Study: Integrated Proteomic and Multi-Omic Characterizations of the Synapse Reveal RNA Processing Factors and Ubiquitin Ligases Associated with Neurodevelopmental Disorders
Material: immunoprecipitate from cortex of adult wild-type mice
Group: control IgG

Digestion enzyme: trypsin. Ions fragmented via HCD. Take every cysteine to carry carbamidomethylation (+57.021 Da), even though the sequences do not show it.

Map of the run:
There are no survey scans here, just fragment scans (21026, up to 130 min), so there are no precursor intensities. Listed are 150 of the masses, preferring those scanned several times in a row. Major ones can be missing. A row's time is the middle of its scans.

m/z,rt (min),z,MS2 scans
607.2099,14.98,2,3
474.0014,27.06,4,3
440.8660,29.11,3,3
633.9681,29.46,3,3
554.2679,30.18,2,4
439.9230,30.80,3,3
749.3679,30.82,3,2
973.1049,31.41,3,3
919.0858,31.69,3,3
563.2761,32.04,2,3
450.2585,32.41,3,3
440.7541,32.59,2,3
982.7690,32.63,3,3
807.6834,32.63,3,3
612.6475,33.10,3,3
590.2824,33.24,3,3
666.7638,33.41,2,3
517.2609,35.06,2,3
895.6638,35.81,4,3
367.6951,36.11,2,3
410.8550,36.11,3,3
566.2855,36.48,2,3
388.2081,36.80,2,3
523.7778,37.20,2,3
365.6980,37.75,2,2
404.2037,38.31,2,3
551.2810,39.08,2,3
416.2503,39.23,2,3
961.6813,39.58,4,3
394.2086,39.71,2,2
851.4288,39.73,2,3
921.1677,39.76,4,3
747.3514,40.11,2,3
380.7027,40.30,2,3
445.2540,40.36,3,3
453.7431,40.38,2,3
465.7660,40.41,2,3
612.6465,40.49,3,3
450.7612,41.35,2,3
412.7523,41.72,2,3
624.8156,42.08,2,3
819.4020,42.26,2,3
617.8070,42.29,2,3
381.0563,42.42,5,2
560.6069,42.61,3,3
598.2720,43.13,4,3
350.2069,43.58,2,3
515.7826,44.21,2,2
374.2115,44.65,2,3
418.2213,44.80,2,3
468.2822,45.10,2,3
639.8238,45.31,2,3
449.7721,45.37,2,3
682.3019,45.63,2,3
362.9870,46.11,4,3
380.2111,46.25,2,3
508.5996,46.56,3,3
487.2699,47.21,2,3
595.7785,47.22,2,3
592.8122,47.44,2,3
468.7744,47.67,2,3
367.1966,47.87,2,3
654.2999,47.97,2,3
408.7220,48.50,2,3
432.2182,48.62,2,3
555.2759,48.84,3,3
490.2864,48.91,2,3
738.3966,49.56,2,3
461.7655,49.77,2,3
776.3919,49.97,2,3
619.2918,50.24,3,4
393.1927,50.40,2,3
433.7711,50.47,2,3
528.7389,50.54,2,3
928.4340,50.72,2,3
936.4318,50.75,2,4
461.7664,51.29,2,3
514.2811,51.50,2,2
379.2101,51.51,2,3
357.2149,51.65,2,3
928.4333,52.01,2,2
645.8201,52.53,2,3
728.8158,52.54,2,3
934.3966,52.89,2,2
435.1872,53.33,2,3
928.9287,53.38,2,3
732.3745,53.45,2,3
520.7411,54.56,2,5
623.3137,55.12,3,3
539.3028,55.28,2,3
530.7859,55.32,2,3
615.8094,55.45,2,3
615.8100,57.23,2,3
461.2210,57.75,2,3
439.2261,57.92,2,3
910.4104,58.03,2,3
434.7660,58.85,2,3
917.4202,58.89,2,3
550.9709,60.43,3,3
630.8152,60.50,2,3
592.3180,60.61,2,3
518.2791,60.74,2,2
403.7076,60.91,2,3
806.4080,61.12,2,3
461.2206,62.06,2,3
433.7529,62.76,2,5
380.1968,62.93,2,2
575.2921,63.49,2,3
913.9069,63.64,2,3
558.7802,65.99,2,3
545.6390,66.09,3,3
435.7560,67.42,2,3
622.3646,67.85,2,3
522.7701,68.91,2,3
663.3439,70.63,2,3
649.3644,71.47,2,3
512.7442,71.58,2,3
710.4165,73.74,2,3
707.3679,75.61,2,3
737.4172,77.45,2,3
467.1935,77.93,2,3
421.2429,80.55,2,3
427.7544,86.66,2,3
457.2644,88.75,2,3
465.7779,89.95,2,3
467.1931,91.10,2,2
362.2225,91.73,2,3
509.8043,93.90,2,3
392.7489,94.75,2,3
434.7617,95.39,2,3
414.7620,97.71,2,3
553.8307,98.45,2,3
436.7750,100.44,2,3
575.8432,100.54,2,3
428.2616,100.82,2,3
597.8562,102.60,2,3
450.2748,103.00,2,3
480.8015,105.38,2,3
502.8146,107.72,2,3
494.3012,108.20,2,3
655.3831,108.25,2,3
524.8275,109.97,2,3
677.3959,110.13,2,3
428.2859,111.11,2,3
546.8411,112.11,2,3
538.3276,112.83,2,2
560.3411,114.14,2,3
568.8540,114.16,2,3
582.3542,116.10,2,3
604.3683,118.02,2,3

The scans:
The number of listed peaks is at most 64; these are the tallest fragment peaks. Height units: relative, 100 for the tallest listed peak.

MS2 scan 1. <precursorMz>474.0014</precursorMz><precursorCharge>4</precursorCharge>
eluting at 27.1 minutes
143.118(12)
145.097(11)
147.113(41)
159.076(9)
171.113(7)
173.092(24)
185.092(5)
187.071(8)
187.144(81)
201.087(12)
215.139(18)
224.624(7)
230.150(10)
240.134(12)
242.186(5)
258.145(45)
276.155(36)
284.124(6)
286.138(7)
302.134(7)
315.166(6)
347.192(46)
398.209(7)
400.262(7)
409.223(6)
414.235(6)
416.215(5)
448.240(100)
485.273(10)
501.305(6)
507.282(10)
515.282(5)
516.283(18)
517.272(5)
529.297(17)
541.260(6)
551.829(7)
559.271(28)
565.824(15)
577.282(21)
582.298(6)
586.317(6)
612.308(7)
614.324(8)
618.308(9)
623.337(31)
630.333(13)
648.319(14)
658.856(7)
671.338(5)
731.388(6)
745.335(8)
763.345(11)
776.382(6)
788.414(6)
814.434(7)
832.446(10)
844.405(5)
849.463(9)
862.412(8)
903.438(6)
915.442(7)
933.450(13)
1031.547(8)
Best hit: TLKGETTTKAVDAETAEK
Probability correct: 99%
Matched peaks:
| m/z | ion |
|---|---|
| 143.12 | internal AV-CO |
| 145.10 | internal TA-CO |
| 147.11 | y1 |
| 159.08 | internal GE-CO |
| 171.11 | internal AV |
| 173.09 | internal TA |
| 187.07 | internal GE |
| 187.14 | a2 |
| 201.09 | internal AE |
| 215.14 | b2 |
| 224.62 | y4^2 |
| 230.15 | internal TK |
| 242.19 | internal LK |
| 258.15 | y2-H2O |
| 276.16 | y2 |
| 284.12 | internal AET-H2O |
| 286.14 | internal AVD |
| 302.13 | internal AET |
| 315.17 | internal KGE |
| 347.19 | y3 |
| 414.24 | internal KAVD |
| 416.22 | internal KGET |
| 448.24 | y4 |
| 501.31 | a5 |
| 507.28 | b10-H2O^2 |
| 529.30 | b5 |
| 559.27 | y5-H2O |
| 565.82 | b11^2 |
| 577.28 | y5 |
| 623.34 | b12^2 |
| 648.32 | y6 |
| 658.86 | b13^2 |
| 731.39 | b7 |
| 745.34 | y7-H2O |
| 763.35 | y7 |
| 814.43 | b8-H2O |
| 832.45 | b8 |
| 844.41 | y8-H2O |
| 862.41 | y8 |
| 915.44 | y9-H2O |
| 933.45 | y9 |

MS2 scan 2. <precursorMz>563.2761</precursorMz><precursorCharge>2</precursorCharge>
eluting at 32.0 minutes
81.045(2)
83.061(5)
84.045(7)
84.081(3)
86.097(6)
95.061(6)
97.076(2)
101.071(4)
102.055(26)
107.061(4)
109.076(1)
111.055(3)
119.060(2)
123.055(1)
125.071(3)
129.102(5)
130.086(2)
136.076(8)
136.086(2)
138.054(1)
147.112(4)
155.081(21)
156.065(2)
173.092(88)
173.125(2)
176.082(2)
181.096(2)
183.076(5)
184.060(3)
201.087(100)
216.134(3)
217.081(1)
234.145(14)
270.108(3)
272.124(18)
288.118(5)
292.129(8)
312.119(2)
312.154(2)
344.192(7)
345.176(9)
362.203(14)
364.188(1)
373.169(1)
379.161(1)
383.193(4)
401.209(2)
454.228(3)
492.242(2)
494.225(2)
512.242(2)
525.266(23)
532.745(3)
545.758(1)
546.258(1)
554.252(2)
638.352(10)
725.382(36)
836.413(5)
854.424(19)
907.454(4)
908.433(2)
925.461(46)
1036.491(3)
Best hit: AEAESLYQSK
Probability correct: 99%
Matched peaks:
| m/z | ion |
|---|---|
| 84.05 | immonium E-H2O |
| 84.08 | immonium K-NH3 |
| 86.10 | immonium L/I |
| 101.07 | immonium Q |
| 102.06 | immonium E |
| 129.10 | y1-H2O |
| 130.09 | y1-NH3 |
| 136.08 | immonium Y |
| 147.11 | y1 |
| 173.09 | a2 |
| 183.08 | b2-H2O |
| 201.09 | b2 |
| 216.13 | y2-H2O |
| 217.08 | internal ES |
| 234.15 | y2 |
| 270.11 | internal AES-H2O |
| 272.12 | b3 |
| 288.12 | internal AES |
| 292.13 | internal YQ |
| 344.19 | y3-H2O |
| 345.18 | y3-NH3 |
| 362.20 | y3 |
| 364.19 | internal SLY |
| 379.16 | internal YQS |
| 454.23 | y8-H2O^2 |
| 492.24 | internal SLYQ |
| 525.27 | y4 |
| 638.35 | y5 |
| 725.38 | y6 |
| 836.41 | y7-H2O |
| 854.42 | y7 |
| 907.45 | y8-H2O |
| 908.43 | y8-NH3 |
| 925.46 | y8 |
| 1036.49 | y9-H2O |

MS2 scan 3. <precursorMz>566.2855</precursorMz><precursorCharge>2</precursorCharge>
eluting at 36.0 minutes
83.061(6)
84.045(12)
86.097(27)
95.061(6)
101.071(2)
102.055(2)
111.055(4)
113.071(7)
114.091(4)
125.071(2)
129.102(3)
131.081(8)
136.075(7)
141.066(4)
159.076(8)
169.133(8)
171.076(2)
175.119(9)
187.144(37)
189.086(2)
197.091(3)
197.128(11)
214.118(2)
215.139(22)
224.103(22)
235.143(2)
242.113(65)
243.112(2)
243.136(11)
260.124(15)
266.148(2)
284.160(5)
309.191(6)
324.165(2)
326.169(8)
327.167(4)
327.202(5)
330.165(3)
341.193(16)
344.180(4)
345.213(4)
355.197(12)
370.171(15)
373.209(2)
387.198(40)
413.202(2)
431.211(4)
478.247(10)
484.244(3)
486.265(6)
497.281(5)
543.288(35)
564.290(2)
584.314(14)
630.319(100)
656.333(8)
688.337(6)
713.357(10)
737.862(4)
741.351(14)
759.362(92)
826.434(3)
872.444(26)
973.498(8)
Best hit: ASTLESGVPS[+27.9949]R
Probability correct: 90%
Matched peaks:
| m/z | ion |
|---|---|
| 84.05 | immonium E-H2O |
| 86.10 | immonium L/I |
| 102.06 | immonium E |
| 131.08 | a2 |
| 141.07 | b2-H2O |
| 159.08 | b2 |
| 169.13 | internal VP-CO |
| 171.08 | internal ST-H2O |
| 175.12 | y1 |
| 187.14 | internal TL-CO |
| 189.09 | internal ST |
| 197.13 | internal VP |
| 215.14 | internal TL |
| 242.11 | b3-H2O |
| 260.12 | b3 |
| 326.17 | internal TLE-H2O |
| 330.17 | internal LES |
| 344.18 | internal TLE |
| 345.21 | a4 |
| 355.20 | b4-H2O |
| 370.17 | y3-NH3 |
| 373.21 | b4 |
| 387.20 | y3 |
| 431.21 | internal STLE |
| 478.25 | y9-H2O^2 |
| 484.24 | b5-H2O |
| 486.27 | y4 |
| 543.29 | y5 |
| 630.32 | y6 |
| 741.35 | y7-H2O |
| 759.36 | y7 |
| 872.44 | y8 |
| 973.50 | y9 |

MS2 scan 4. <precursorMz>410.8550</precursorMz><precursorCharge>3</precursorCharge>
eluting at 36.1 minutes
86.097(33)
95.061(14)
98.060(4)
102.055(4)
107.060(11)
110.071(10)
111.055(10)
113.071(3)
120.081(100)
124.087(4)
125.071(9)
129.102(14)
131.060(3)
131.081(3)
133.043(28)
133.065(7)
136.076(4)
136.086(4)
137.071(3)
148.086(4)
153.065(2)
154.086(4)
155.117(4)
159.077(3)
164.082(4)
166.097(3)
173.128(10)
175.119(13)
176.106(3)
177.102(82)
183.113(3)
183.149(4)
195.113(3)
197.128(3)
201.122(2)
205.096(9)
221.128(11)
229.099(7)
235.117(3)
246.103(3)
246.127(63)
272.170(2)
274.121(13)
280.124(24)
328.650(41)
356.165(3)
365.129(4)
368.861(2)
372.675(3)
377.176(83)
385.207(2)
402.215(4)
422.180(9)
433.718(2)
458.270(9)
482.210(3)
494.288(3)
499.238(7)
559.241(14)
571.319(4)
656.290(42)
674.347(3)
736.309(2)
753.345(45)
Best hit: GFCLPPHCSR
Probability correct: 99%
Matched peaks:
| m/z | ion |
|---|---|
| 86.10 | immonium L/I |
| 110.07 | immonium H |
| 120.08 | immonium F |
| 133.04 | immonium C(cam) |
| 175.12 | y1 |
| 177.10 | a2 |
| 195.11 | internal PP |
| 205.10 | b2 |
| 235.12 | internal PH |
| 246.13 | internal CL-CO |
| 274.12 | internal CL |
| 280.12 | y4^2 |
| 328.65 | y5^2 |
| 365.13 | b3 |
| 377.18 | y6^2 |
| 422.18 | y3 |
| 433.72 | y7^2 |
| 559.24 | y4 |
| 656.29 | y5 |
| 736.31 | y6-NH3 |
| 753.35 | y6 |

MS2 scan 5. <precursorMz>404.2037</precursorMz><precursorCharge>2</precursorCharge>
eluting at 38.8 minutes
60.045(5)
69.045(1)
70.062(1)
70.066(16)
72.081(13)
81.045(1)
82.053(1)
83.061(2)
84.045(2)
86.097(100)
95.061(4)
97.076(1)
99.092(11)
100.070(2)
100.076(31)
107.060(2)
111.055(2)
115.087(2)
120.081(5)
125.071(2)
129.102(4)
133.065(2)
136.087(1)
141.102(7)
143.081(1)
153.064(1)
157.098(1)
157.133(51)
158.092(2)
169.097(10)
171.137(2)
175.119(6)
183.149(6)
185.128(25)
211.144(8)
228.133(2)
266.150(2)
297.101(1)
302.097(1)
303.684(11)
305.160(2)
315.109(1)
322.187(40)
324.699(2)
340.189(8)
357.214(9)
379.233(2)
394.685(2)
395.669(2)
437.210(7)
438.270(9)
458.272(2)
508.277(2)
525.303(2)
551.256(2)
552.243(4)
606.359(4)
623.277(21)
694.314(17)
Best hit: LAADDFR
Probability correct: 99%
Matched peaks:
| m/z | ion |
|---|---|
| 86.10 | immonium L/I |
| 115.09 | internal AA-CO |
| 120.08 | immonium F |
| 143.08 | internal AA |
| 157.13 | a2 |
| 158.09 | y1-NH3 |
| 175.12 | y1 |
| 185.13 | b2 |
| 302.10 | internal ADD |
| 305.16 | y2-NH3 |
| 322.19 | y2 |
| 437.21 | y3 |
| 552.24 | y4 |
| 623.28 | y5 |
| 694.31 | y6 |

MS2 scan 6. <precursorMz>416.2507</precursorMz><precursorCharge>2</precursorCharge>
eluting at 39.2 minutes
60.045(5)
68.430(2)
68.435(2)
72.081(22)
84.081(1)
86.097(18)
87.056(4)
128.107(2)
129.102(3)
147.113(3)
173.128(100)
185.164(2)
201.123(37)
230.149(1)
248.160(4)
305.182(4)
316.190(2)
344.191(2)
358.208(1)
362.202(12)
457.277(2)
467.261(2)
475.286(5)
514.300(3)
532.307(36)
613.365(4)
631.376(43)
Best hit: SLVGLGGTK
Probability correct: 99%
Matched peaks:
| m/z | ion |
|---|---|
| 60.05 | a1 |
| 72.08 | immonium V |
| 84.08 | immonium K-NH3 |
| 86.10 | immonium L/I |
| 129.10 | y1-H2O |
| 147.11 | y1 |
| 173.13 | a2 |
| 201.12 | b2 |
| 230.15 | y2-H2O |
| 248.16 | y2 |
| 305.18 | y3 |
| 316.19 | y7^2 |
| 344.19 | y4-H2O |
| 362.20 | y4 |
| 457.28 | y5-H2O |
| 475.29 | y5 |
| 514.30 | y6-H2O |
| 532.31 | y6 |
| 613.37 | y7-H2O |
| 631.38 | y7 |

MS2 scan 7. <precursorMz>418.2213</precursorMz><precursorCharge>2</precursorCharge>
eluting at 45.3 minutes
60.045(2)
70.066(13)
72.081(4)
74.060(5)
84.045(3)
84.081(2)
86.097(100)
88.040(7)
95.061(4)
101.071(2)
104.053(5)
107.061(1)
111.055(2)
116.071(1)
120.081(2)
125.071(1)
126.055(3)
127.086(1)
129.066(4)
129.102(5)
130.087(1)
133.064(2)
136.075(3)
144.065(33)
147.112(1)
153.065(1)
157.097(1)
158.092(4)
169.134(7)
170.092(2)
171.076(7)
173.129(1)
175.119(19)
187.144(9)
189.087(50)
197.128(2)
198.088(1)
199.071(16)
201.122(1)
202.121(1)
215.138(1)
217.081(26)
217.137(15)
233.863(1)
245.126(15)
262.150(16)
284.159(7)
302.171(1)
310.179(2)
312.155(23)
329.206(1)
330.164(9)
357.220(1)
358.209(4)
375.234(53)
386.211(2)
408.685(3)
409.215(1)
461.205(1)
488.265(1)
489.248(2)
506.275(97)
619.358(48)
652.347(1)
Best hit: DTLMISR
Probability correct: 95%
Matched peaks:
| m/z | ion |
|---|---|
| 60.05 | immonium S |
| 74.06 | immonium T |
| 86.10 | immonium L/I |
| 88.04 | a1 |
| 104.05 | immonium M |
| 158.09 | y1-NH3 |
| 173.13 | internal IS-CO |
| 175.12 | y1 |
| 187.14 | internal TL-CO |
| 189.09 | a2 |
| 197.13 | internal TL-H2O |
| 199.07 | b2-H2O |
| 201.12 | internal IS |
| 215.14 | internal TL |
| 217.08 | b2 |
| 245.13 | y2-NH3 |
| 262.15 | y2 |
| 302.17 | a3 |
| 310.18 | y5^2 |
| 312.16 | b3-H2O |
| 330.16 | b3 |
| 357.22 | y3-H2O |
| 358.21 | y3-NH3 |
| 375.23 | y3 |
| 409.22 | parent-H2O^2 |
| 461.21 | b4 |
| 488.27 | y4-H2O |
| 489.25 | y4-NH3 |
| 506.28 | y4 |
| 619.36 | y5 |

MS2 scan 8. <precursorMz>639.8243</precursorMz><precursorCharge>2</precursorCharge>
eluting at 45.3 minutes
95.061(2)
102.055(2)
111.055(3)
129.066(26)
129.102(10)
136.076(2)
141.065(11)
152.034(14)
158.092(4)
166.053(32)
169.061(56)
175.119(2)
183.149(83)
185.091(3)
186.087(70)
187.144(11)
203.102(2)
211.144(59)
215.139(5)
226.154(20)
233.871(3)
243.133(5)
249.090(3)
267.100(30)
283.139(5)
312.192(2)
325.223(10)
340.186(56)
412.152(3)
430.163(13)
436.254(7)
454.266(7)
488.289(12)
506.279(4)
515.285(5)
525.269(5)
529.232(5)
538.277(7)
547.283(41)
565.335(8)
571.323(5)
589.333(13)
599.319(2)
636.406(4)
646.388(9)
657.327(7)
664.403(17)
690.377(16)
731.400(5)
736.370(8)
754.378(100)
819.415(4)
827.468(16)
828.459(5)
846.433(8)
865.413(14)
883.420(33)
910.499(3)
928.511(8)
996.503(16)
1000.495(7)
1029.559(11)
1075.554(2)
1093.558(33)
Best hit: GQPLEPKVYTM[+15.9949]
Probability correct: 99%
Matched peaks:
| m/z | ion |
|---|---|
| 102.06 | immonium E |
| 136.08 | immonium Y |
| 158.09 | a2 |
| 166.05 | y1 |
| 169.06 | b2-NH3 |
| 183.15 | internal PL-CO |
| 186.09 | b2 |
| 203.10 | y2-CH4SO |
| 211.14 | internal PL |
| 215.14 | internal LE-CO |
| 226.15 | internal PK |
| 243.13 | internal LE |
| 249.09 | y2-H2O |
| 267.10 | y2 |
| 283.14 | b3 |
| 325.22 | internal PKV |
| 340.19 | internal PLE |
| 412.15 | y3-H2O |
| 430.16 | y3 |
| 454.27 | internal EPKV |
| 488.29 | internal PKVY |
| 515.29 | y9-CH4SO^2 |
| 525.27 | b5 |
| 529.23 | y4 |
| 538.28 | y9-H2O^2 |
| 547.28 | y9^2 |
| 565.34 | internal PLEPK |
| 589.33 | internal PKVYT |
| 657.33 | y5 |
| 664.40 | internal PLEPKV |
| 690.38 | y6-CH4SO |
| 736.37 | y6-H2O |
| 754.38 | y6 |
| 865.41 | y7-H2O |
| 883.42 | y7 |
| 996.50 | y8 |
| 1029.56 | y9-CH4SO |
| 1075.55 | y9-H2O |
| 1093.56 | y9 |

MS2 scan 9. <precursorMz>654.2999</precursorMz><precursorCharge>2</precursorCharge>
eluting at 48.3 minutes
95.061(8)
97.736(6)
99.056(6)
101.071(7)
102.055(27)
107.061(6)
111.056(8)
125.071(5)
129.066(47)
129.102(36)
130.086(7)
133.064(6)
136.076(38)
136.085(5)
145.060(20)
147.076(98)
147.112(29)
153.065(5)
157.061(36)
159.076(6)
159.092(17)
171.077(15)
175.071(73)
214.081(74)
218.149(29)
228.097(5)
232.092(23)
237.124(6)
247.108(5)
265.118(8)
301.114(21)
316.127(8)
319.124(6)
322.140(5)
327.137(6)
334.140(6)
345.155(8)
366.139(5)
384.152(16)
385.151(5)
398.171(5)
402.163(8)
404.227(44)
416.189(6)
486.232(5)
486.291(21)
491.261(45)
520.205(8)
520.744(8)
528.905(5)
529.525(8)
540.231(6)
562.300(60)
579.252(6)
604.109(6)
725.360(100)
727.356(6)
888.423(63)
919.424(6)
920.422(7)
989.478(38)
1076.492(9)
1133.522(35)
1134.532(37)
Best hit: SSGSTYYASWAK
Probability correct: 99%
Matched peaks:
| m/z | ion |
|---|---|
| 129.10 | y1-H2O |
| 130.09 | y1-NH3 |
| 136.08 | immonium Y |
| 145.06 | internal SG |
| 147.08 | a2 |
| 147.11 | y1 |
| 157.06 | b2-H2O |
| 159.08 | internal AS |
| 159.09 | immonium W |
| 175.07 | b2 |
| 214.08 | b3-H2O |
| 218.15 | y2 |
| 232.09 | b3 |
| 237.12 | internal TY-CO |
| 247.11 | internal TY-H2O |
| 265.12 | internal TY |
| 301.11 | b4-H2O |
| 319.12 | b4 |
| 322.14 | internal YAS |
| 345.16 | internal ASW |
| 398.17 | internal YYA |
| 402.16 | b5-H2O |
| 404.23 | y3 |
| 416.19 | internal ASWA |
| 486.23 | y8-H2O^2 |
| 491.26 | y4 |
| 562.30 | y5 |
| 725.36 | y6 |
| 888.42 | y7 |
| 989.48 | y8 |
| 1076.49 | y9 |
| 1133.52 | y10 |
| 1134.53 | y10 iso1 |

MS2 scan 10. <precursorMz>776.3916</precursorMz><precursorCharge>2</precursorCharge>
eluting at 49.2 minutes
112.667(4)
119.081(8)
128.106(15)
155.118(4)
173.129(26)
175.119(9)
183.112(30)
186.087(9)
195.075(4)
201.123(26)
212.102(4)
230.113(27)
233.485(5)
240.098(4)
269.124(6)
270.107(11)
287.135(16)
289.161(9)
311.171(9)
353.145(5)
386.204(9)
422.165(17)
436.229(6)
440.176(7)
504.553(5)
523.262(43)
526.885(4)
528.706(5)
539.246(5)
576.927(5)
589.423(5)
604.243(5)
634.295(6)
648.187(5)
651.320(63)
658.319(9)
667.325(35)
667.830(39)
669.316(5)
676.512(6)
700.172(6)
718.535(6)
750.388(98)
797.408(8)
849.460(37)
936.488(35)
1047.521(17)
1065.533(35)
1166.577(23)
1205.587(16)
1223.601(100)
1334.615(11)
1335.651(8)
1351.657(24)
Best hit: VTQGTT[+27.9949]SVVQSFNR
Probability correct: 90%
Matched peaks:
| m/z | ion |
|---|---|
| 173.13 | a2 |
| 175.12 | y1 |
| 183.11 | b2-H2O |
| 186.09 | internal QG |
| 201.12 | b2 |
| 212.10 | internal TQ-H2O |
| 230.11 | internal TQ |
| 269.12 | internal TQG-H2O |
| 287.14 | internal TQG |
| 289.16 | y2 |
| 311.17 | b3-H2O |
| 386.20 | b4 |
| 436.23 | y3 |
| 523.26 | y4 |
| 634.30 | y5-NH3 |
| 651.32 | y5 |
| 667.33 | y12-H2O^2 |
| 667.83 | y12-H2O^2 iso1 |
| 750.39 | y6 |
| 849.46 | y7 |
| 936.49 | y8 |
| 1047.52 | y9-H2O |
| 1065.53 | y9 |
| 1166.58 | y10 |
| 1205.59 | y11-H2O |
| 1223.60 | y11 |
| 1351.66 | y12 |

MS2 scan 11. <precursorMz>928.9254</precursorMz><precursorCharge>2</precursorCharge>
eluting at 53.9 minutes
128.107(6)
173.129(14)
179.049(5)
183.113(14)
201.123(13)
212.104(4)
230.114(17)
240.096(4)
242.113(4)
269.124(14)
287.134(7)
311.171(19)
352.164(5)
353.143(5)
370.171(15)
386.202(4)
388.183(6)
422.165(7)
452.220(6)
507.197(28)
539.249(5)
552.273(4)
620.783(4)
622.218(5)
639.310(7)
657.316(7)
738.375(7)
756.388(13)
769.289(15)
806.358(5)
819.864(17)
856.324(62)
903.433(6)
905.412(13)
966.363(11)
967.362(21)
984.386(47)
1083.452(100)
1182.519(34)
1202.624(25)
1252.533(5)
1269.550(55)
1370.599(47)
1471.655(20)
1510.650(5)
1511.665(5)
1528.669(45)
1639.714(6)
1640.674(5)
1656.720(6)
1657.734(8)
Against scan 10, this peptide measures about 305.07 Da heavier. Recurring here: scan 10's b2 and b4. Shifted by that mass: scan 10's y9 to 1370.60 (y12 here), y10 to 1471.66 (y13 here), y11 to 1528.67 (y14 here), y12 to 1656.72 (y15 here).
Best hit: VTQGTTSVVQSFN[+0.9840]RGDC
Probability correct: 99%
Matched peaks:
| m/z | ion |
|---|---|
| 173.13 | a2 |
| 179.05 | y1 |
| 183.11 | b2-H2O |
| 201.12 | b2 |
| 212.10 | internal TQ-H2O |
| 230.11 | internal TQ |
| 269.12 | internal TQG-H2O |
| 287.13 | internal TQG |
| 311.17 | b3-H2O |
| 386.20 | b4 |
| 388.18 | internal TQGT |
| 507.20 | y4 |
| 622.22 | y5 |
| 657.32 | b7-H2O |
| 756.39 | b8-H2O |
| 769.29 | y6 |
| 819.86 | y15-H2O^2 |
| 856.32 | y7 |
| 966.36 | y8-H2O |
| 967.36 | y8-NH3 |
| 984.39 | y8 |
| 1083.45 | y9 |
| 1182.52 | y10 |
| 1252.53 | y11-NH3 |
| 1269.55 | y11 |
| 1370.60 | y12 |
| 1471.66 | y13 |
| 1510.65 | y14-H2O |
| 1511.67 | y14-H2O iso1 |
| 1528.67 | y14 |
| 1639.71 | y15-NH3 |
| 1656.72 | y15 |
| 1657.73 | y15 iso1 |

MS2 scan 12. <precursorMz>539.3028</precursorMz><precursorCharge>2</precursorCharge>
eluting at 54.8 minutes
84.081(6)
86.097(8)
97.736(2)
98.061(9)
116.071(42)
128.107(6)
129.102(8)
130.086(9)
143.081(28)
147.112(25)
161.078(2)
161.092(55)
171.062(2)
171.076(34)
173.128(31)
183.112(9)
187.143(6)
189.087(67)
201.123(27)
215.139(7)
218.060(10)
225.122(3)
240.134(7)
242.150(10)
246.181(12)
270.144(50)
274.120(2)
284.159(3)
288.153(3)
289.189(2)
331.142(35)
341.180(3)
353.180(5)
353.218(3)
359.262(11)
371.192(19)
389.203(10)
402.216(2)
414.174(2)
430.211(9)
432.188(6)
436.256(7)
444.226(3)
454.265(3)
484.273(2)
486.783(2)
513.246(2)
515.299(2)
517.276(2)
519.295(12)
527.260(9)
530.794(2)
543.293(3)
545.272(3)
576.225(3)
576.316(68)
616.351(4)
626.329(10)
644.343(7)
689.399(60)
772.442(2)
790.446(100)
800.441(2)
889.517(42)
Best hit: TSSLLACVVK
Probability correct: 95%
Matched peaks:
| m/z | ion |
|---|---|
| 84.08 | immonium K-NH3 |
| 86.10 | immonium L/I |
| 129.10 | y1-H2O |
| 130.09 | y1-NH3 |
| 147.11 | y1 |
| 161.09 | a2 |
| 171.08 | b2-H2O |
| 173.13 | internal SL-CO |
| 183.11 | internal SL-H2O |
| 189.09 | b2 |
| 201.12 | internal SL |
| 246.18 | y2 |
| 270.14 | internal SSL-H2O |
| 288.15 | internal SSL |
| 331.14 | internal ACV |
| 371.19 | b4-H2O |
| 389.20 | b4 |
| 430.21 | internal ACVV |
| 436.26 | y8-H2O^2 |
| 444.23 | internal LACV |
| 484.27 | b5-H2O |
| 576.32 | y5 |
| 689.40 | y6 |
| 889.52 | y8 |

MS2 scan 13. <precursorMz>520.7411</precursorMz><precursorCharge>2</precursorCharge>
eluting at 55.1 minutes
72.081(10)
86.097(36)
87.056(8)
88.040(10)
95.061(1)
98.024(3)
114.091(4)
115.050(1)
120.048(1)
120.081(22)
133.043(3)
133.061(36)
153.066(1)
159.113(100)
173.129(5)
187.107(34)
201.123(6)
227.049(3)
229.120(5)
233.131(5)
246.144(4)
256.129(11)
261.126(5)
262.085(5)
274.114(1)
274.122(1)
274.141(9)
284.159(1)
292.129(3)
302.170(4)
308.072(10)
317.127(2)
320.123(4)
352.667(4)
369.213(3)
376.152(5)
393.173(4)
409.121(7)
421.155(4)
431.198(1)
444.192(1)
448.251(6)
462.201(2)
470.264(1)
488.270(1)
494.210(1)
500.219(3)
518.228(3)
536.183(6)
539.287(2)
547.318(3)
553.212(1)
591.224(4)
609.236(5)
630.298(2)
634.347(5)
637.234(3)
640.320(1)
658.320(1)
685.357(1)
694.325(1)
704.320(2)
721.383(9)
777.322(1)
Best hit: SVSLTCM[+15.9949]IN
Probability correct: 99%
Matched peaks:
| m/z | ion |
|---|---|
| 72.08 | immonium V |
| 86.10 | immonium L/I |
| 87.06 | immonium N |
| 115.05 | y1-H2O |
| 133.04 | immonium C(cam) |
| 133.06 | y1 |
| 159.11 | a2 |
| 173.13 | internal SL-CO |
| 187.11 | b2 |
| 201.12 | internal SL |
| 229.12 | y2-NH3 |
| 233.13 | internal M[+15.9949]I-CO |
| 246.14 | y2 |
| 256.13 | b3-H2O |
| 261.13 | internal M[+15.9949]I |
| 262.09 | internal TC |
| 274.14 | b3 |
| 284.16 | internal SLT-H2O |
| 302.17 | internal SLT |
| 308.07 | internal CM[+15.9949] |
| 369.21 | b4-H2O |
| 376.15 | y3-NH3 |
| 409.12 | internal TCM[+15.9949] |
| 421.16 | internal CM[+15.9949]I |
| 462.20 | internal SLTC |
| 470.26 | b5-H2O |
| 488.27 | b5 |
| 536.18 | y4-NH3 |
| 553.21 | y4 |
| 630.30 | b6-H2O |
| 637.23 | y5-NH3 |
| 777.32 | b7-H2O |

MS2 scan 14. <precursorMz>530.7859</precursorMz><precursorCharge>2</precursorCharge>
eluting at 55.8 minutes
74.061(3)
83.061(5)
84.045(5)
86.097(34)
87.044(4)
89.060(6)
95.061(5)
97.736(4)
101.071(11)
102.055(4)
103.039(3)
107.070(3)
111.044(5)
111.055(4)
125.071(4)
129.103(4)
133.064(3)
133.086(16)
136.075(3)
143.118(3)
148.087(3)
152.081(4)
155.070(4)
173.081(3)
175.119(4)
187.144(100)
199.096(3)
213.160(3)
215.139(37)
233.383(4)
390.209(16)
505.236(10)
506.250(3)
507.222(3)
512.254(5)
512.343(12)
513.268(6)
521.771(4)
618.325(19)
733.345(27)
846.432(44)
Best hit: TLLDIDNTR
Probability correct: 99%
Matched peaks:
| m/z | ion |
|---|---|
| 74.06 | a1 |
| 86.10 | immonium L/I |
| 175.12 | y1 |
| 187.14 | a2 |
| 215.14 | b2 |
| 390.21 | y3 |
| 505.24 | y4 |
| 618.33 | y5 |
| 733.35 | y6 |
| 846.43 | y7 |

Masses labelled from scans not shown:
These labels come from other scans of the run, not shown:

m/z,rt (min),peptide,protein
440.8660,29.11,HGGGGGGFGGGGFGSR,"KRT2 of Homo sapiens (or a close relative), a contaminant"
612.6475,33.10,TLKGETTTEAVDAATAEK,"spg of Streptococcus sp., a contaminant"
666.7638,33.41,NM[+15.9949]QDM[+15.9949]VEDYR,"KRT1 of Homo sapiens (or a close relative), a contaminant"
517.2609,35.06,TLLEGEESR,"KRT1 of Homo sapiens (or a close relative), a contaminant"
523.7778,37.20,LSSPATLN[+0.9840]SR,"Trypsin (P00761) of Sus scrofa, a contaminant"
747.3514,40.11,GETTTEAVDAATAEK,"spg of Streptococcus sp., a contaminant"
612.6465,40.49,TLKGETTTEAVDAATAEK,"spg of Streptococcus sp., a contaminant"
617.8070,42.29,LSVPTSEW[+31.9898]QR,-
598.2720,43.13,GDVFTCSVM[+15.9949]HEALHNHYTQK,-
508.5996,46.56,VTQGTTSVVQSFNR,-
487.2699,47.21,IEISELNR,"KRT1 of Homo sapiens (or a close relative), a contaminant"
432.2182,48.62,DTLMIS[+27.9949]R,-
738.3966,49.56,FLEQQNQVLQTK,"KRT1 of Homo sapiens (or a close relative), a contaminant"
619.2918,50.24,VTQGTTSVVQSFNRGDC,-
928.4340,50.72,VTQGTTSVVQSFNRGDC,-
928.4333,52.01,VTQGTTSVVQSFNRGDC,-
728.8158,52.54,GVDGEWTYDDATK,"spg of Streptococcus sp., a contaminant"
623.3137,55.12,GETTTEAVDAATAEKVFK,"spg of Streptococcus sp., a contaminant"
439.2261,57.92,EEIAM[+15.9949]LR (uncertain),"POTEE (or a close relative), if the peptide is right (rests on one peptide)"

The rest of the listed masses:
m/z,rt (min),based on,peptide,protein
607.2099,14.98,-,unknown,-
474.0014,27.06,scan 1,TLKGETTTKAVDAETAEK,"spg of Streptococcus sp., a contaminant"
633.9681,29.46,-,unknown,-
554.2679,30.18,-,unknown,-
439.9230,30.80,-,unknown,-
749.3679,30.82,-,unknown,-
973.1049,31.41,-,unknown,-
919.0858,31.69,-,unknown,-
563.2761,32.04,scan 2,AEAESLYQSK,"KRT1 of Homo sapiens (or a close relative), a contaminant"
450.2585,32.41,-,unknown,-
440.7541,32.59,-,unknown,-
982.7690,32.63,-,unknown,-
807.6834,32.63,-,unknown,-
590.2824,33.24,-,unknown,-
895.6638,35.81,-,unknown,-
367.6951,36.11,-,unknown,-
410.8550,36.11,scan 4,GFCLPPHCSR,Ckb
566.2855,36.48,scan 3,ASTLESGVPS[+27.9949]R,-
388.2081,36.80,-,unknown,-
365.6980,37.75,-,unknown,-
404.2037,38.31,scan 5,LAADDFR,"KRT10 of Homo sapiens (or a close relative), a contaminant"
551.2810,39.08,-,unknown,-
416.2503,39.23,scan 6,SLVGLGGTK,"KRT2 of Homo sapiens (or a close relative), a contaminant"
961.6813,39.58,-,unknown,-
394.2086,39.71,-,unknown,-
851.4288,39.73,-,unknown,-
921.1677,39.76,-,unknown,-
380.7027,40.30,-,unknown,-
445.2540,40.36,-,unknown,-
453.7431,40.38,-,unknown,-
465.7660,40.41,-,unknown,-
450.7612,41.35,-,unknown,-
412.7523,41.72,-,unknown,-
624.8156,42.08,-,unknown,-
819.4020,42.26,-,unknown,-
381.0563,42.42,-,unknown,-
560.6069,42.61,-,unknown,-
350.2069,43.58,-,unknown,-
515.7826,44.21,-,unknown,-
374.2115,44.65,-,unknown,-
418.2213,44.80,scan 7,DTLMISR,-
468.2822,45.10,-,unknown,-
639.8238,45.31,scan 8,GQPLEPKVYTM[+15.9949],-
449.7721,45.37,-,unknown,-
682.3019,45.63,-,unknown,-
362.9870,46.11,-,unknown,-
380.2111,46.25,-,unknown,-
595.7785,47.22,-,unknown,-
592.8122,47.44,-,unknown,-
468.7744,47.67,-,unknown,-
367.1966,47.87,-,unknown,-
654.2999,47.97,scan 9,SSGSTYYASWAK,-
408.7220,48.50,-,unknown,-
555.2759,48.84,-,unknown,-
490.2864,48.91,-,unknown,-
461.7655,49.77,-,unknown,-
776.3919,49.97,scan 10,VTQGTT[+27.9949]SVVQSFNR,-
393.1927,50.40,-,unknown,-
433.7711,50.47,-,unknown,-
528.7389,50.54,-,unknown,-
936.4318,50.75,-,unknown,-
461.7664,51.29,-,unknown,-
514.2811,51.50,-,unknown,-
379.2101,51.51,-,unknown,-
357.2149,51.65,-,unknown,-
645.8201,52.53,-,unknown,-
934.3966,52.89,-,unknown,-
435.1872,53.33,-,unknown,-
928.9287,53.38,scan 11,VTQGTTSVVQSFN[+0.9840]RGDC,-
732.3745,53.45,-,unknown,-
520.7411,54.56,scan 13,SVSLTCM[+15.9949]IN,-
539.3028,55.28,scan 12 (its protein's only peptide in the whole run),TSSLLACVVK,Sec31b (rests on one peptide)
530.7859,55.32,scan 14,TLLDIDNTR,"KRT9 of Homo sapiens (or a close relative), a contaminant"
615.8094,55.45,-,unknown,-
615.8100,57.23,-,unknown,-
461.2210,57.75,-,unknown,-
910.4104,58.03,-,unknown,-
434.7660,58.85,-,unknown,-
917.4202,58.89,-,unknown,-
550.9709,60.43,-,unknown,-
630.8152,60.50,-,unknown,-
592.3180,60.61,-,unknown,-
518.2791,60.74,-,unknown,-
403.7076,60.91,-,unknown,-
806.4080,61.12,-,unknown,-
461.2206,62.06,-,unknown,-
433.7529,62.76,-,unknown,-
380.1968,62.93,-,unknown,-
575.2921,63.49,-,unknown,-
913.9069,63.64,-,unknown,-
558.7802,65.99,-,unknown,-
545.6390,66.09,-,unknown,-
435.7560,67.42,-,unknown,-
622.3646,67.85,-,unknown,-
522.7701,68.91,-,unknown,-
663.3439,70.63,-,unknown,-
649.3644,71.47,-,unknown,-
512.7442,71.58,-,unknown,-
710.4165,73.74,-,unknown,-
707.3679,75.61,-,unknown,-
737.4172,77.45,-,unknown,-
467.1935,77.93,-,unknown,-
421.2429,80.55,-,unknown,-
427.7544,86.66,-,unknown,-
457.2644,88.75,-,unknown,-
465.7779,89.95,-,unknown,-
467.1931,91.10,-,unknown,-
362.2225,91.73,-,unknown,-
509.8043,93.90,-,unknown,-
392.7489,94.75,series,"likely a PEG-type polymer or detergent, one of a series with steps of C2H4O",-
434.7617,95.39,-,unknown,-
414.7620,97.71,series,"likely a PEG-type polymer or detergent, one of a series with steps of C2H4O",-
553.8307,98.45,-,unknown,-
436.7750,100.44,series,"likely a PEG-type polymer or detergent, one of a series with steps of C2H4O",-
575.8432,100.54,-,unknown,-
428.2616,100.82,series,"likely a PEG-type polymer or detergent, one of a series with steps of C2H4O",-
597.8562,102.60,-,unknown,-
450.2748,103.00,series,"likely a PEG-type polymer or detergent, one of a series with steps of C2H4O",-
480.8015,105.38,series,"likely a PEG-type polymer or detergent, one of a series with steps of C2H4O",-
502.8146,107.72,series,"likely a PEG-type polymer or detergent, one of a series with steps of C2H4O",-
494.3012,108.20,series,"likely a PEG-type polymer or detergent, one of a series with steps of C2H4O",-
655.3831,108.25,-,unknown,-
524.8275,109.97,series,"likely a PEG-type polymer or detergent, one of a series with steps of C2H4O",-
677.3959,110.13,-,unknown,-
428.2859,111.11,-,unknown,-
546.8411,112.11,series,"likely a PEG-type polymer or detergent, one of a series with steps of C2H4O",-
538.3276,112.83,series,"likely a PEG-type polymer or detergent, one of a series with steps of C2H4O",-
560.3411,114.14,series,"likely a PEG-type polymer or detergent, one of a series with steps of C2H4O",-
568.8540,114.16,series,"likely a PEG-type polymer or detergent, one of a series with steps of C2H4O",-
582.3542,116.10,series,"likely a PEG-type polymer or detergent, one of a series with steps of C2H4O",-
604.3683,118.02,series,"likely a PEG-type polymer or detergent, one of a series with steps of C2H4O",-

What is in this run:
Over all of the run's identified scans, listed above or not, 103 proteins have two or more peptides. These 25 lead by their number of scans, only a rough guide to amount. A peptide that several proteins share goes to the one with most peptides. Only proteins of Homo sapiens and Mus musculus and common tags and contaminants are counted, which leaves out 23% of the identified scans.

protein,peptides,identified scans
"Trypsin (P00761, Sus scrofa), a common contaminant",6,88
"Keratin, type II cytoskeletal 1 (KRT1, P04264, Homo sapiens), a common contaminant",31,74
"Keratin, type I cytoskeletal 9 (KRT9, P35527, Homo sapiens), a common contaminant",23,51
"Immunoglobulin G-binding protein G (spg, P06654, Streptococcus sp.), a common contaminant",18,50
"Keratin, type I cytoskeletal 10 (KRT10, P13645, Homo sapiens), a common contaminant",22,45
"Keratin, type II cytoskeletal 2 epidermal (KRT2, P35908, Homo sapiens), a common contaminant",26,44
"Keratin, type II cytoskeletal 5 (KRT5, P13647, Homo sapiens), a common contaminant",14,22
"Sodium/potassium-transporting ATPase subunit alpha-3 (Atp1a3, Q6PIC6, Mus musculus)",17,20
"Actin, cytoplasmic 2 (Actg1, P63260, Mus musculus) (or a close relative)",14,20
"Keratin, type II cytoskeletal 6A (KRT6A, P02538, Homo sapiens), a common contaminant",13,19
"Desmoplakin (DSP, P15924, Homo sapiens)",17,17
"Isoform 4 of Myelin basic protein (Mbp, P04370-4, Mus musculus) (or a close relative)",9,16
"Keratin, type I cytoskeletal 16 (KRT16, P08779, Homo sapiens), a common contaminant",11,15
"Immunoglobulin heavy constant gamma 2B (Ighg2b, P01867, Mus musculus)",9,13
"Dihydropyrimidinase-related protein 2 (Dpysl2, O08553, Mus musculus)",10,11
"Clathrin heavy chain 1 (Cltc, Q68FD5, Mus musculus)",9,10
"2',3'-cyclic-nucleotide 3'-phosphodiesterase (Cnp, P16330, Mus musculus)",8,9
"Fructose-bisphosphate aldolase A (Aldoa, P05064, Mus musculus)",7,9
"Glyceraldehyde-3-phosphate dehydrogenase (Gapdh, P16858, Mus musculus)",4,9
"Heat shock cognate 71 kDa protein (Hspa8, P63017, Mus musculus)",8,8
"Malate dehydrogenase, mitochondrial (Mdh2, P08249, Mus musculus)",7,7
"Pyruvate kinase PKM (Pkm, P52480, Mus musculus)",7,7
"Alpha-enolase (Eno1, P17182, Mus musculus)",6,7
"Keratin, type I cytoskeletal 14 (KRT14, P02533, Homo sapiens), a common contaminant",5,7
"Sodium/potassium-transporting ATPase subunit alpha-1 (Atp1a1, Q8VDN2, Mus musculus)",6,6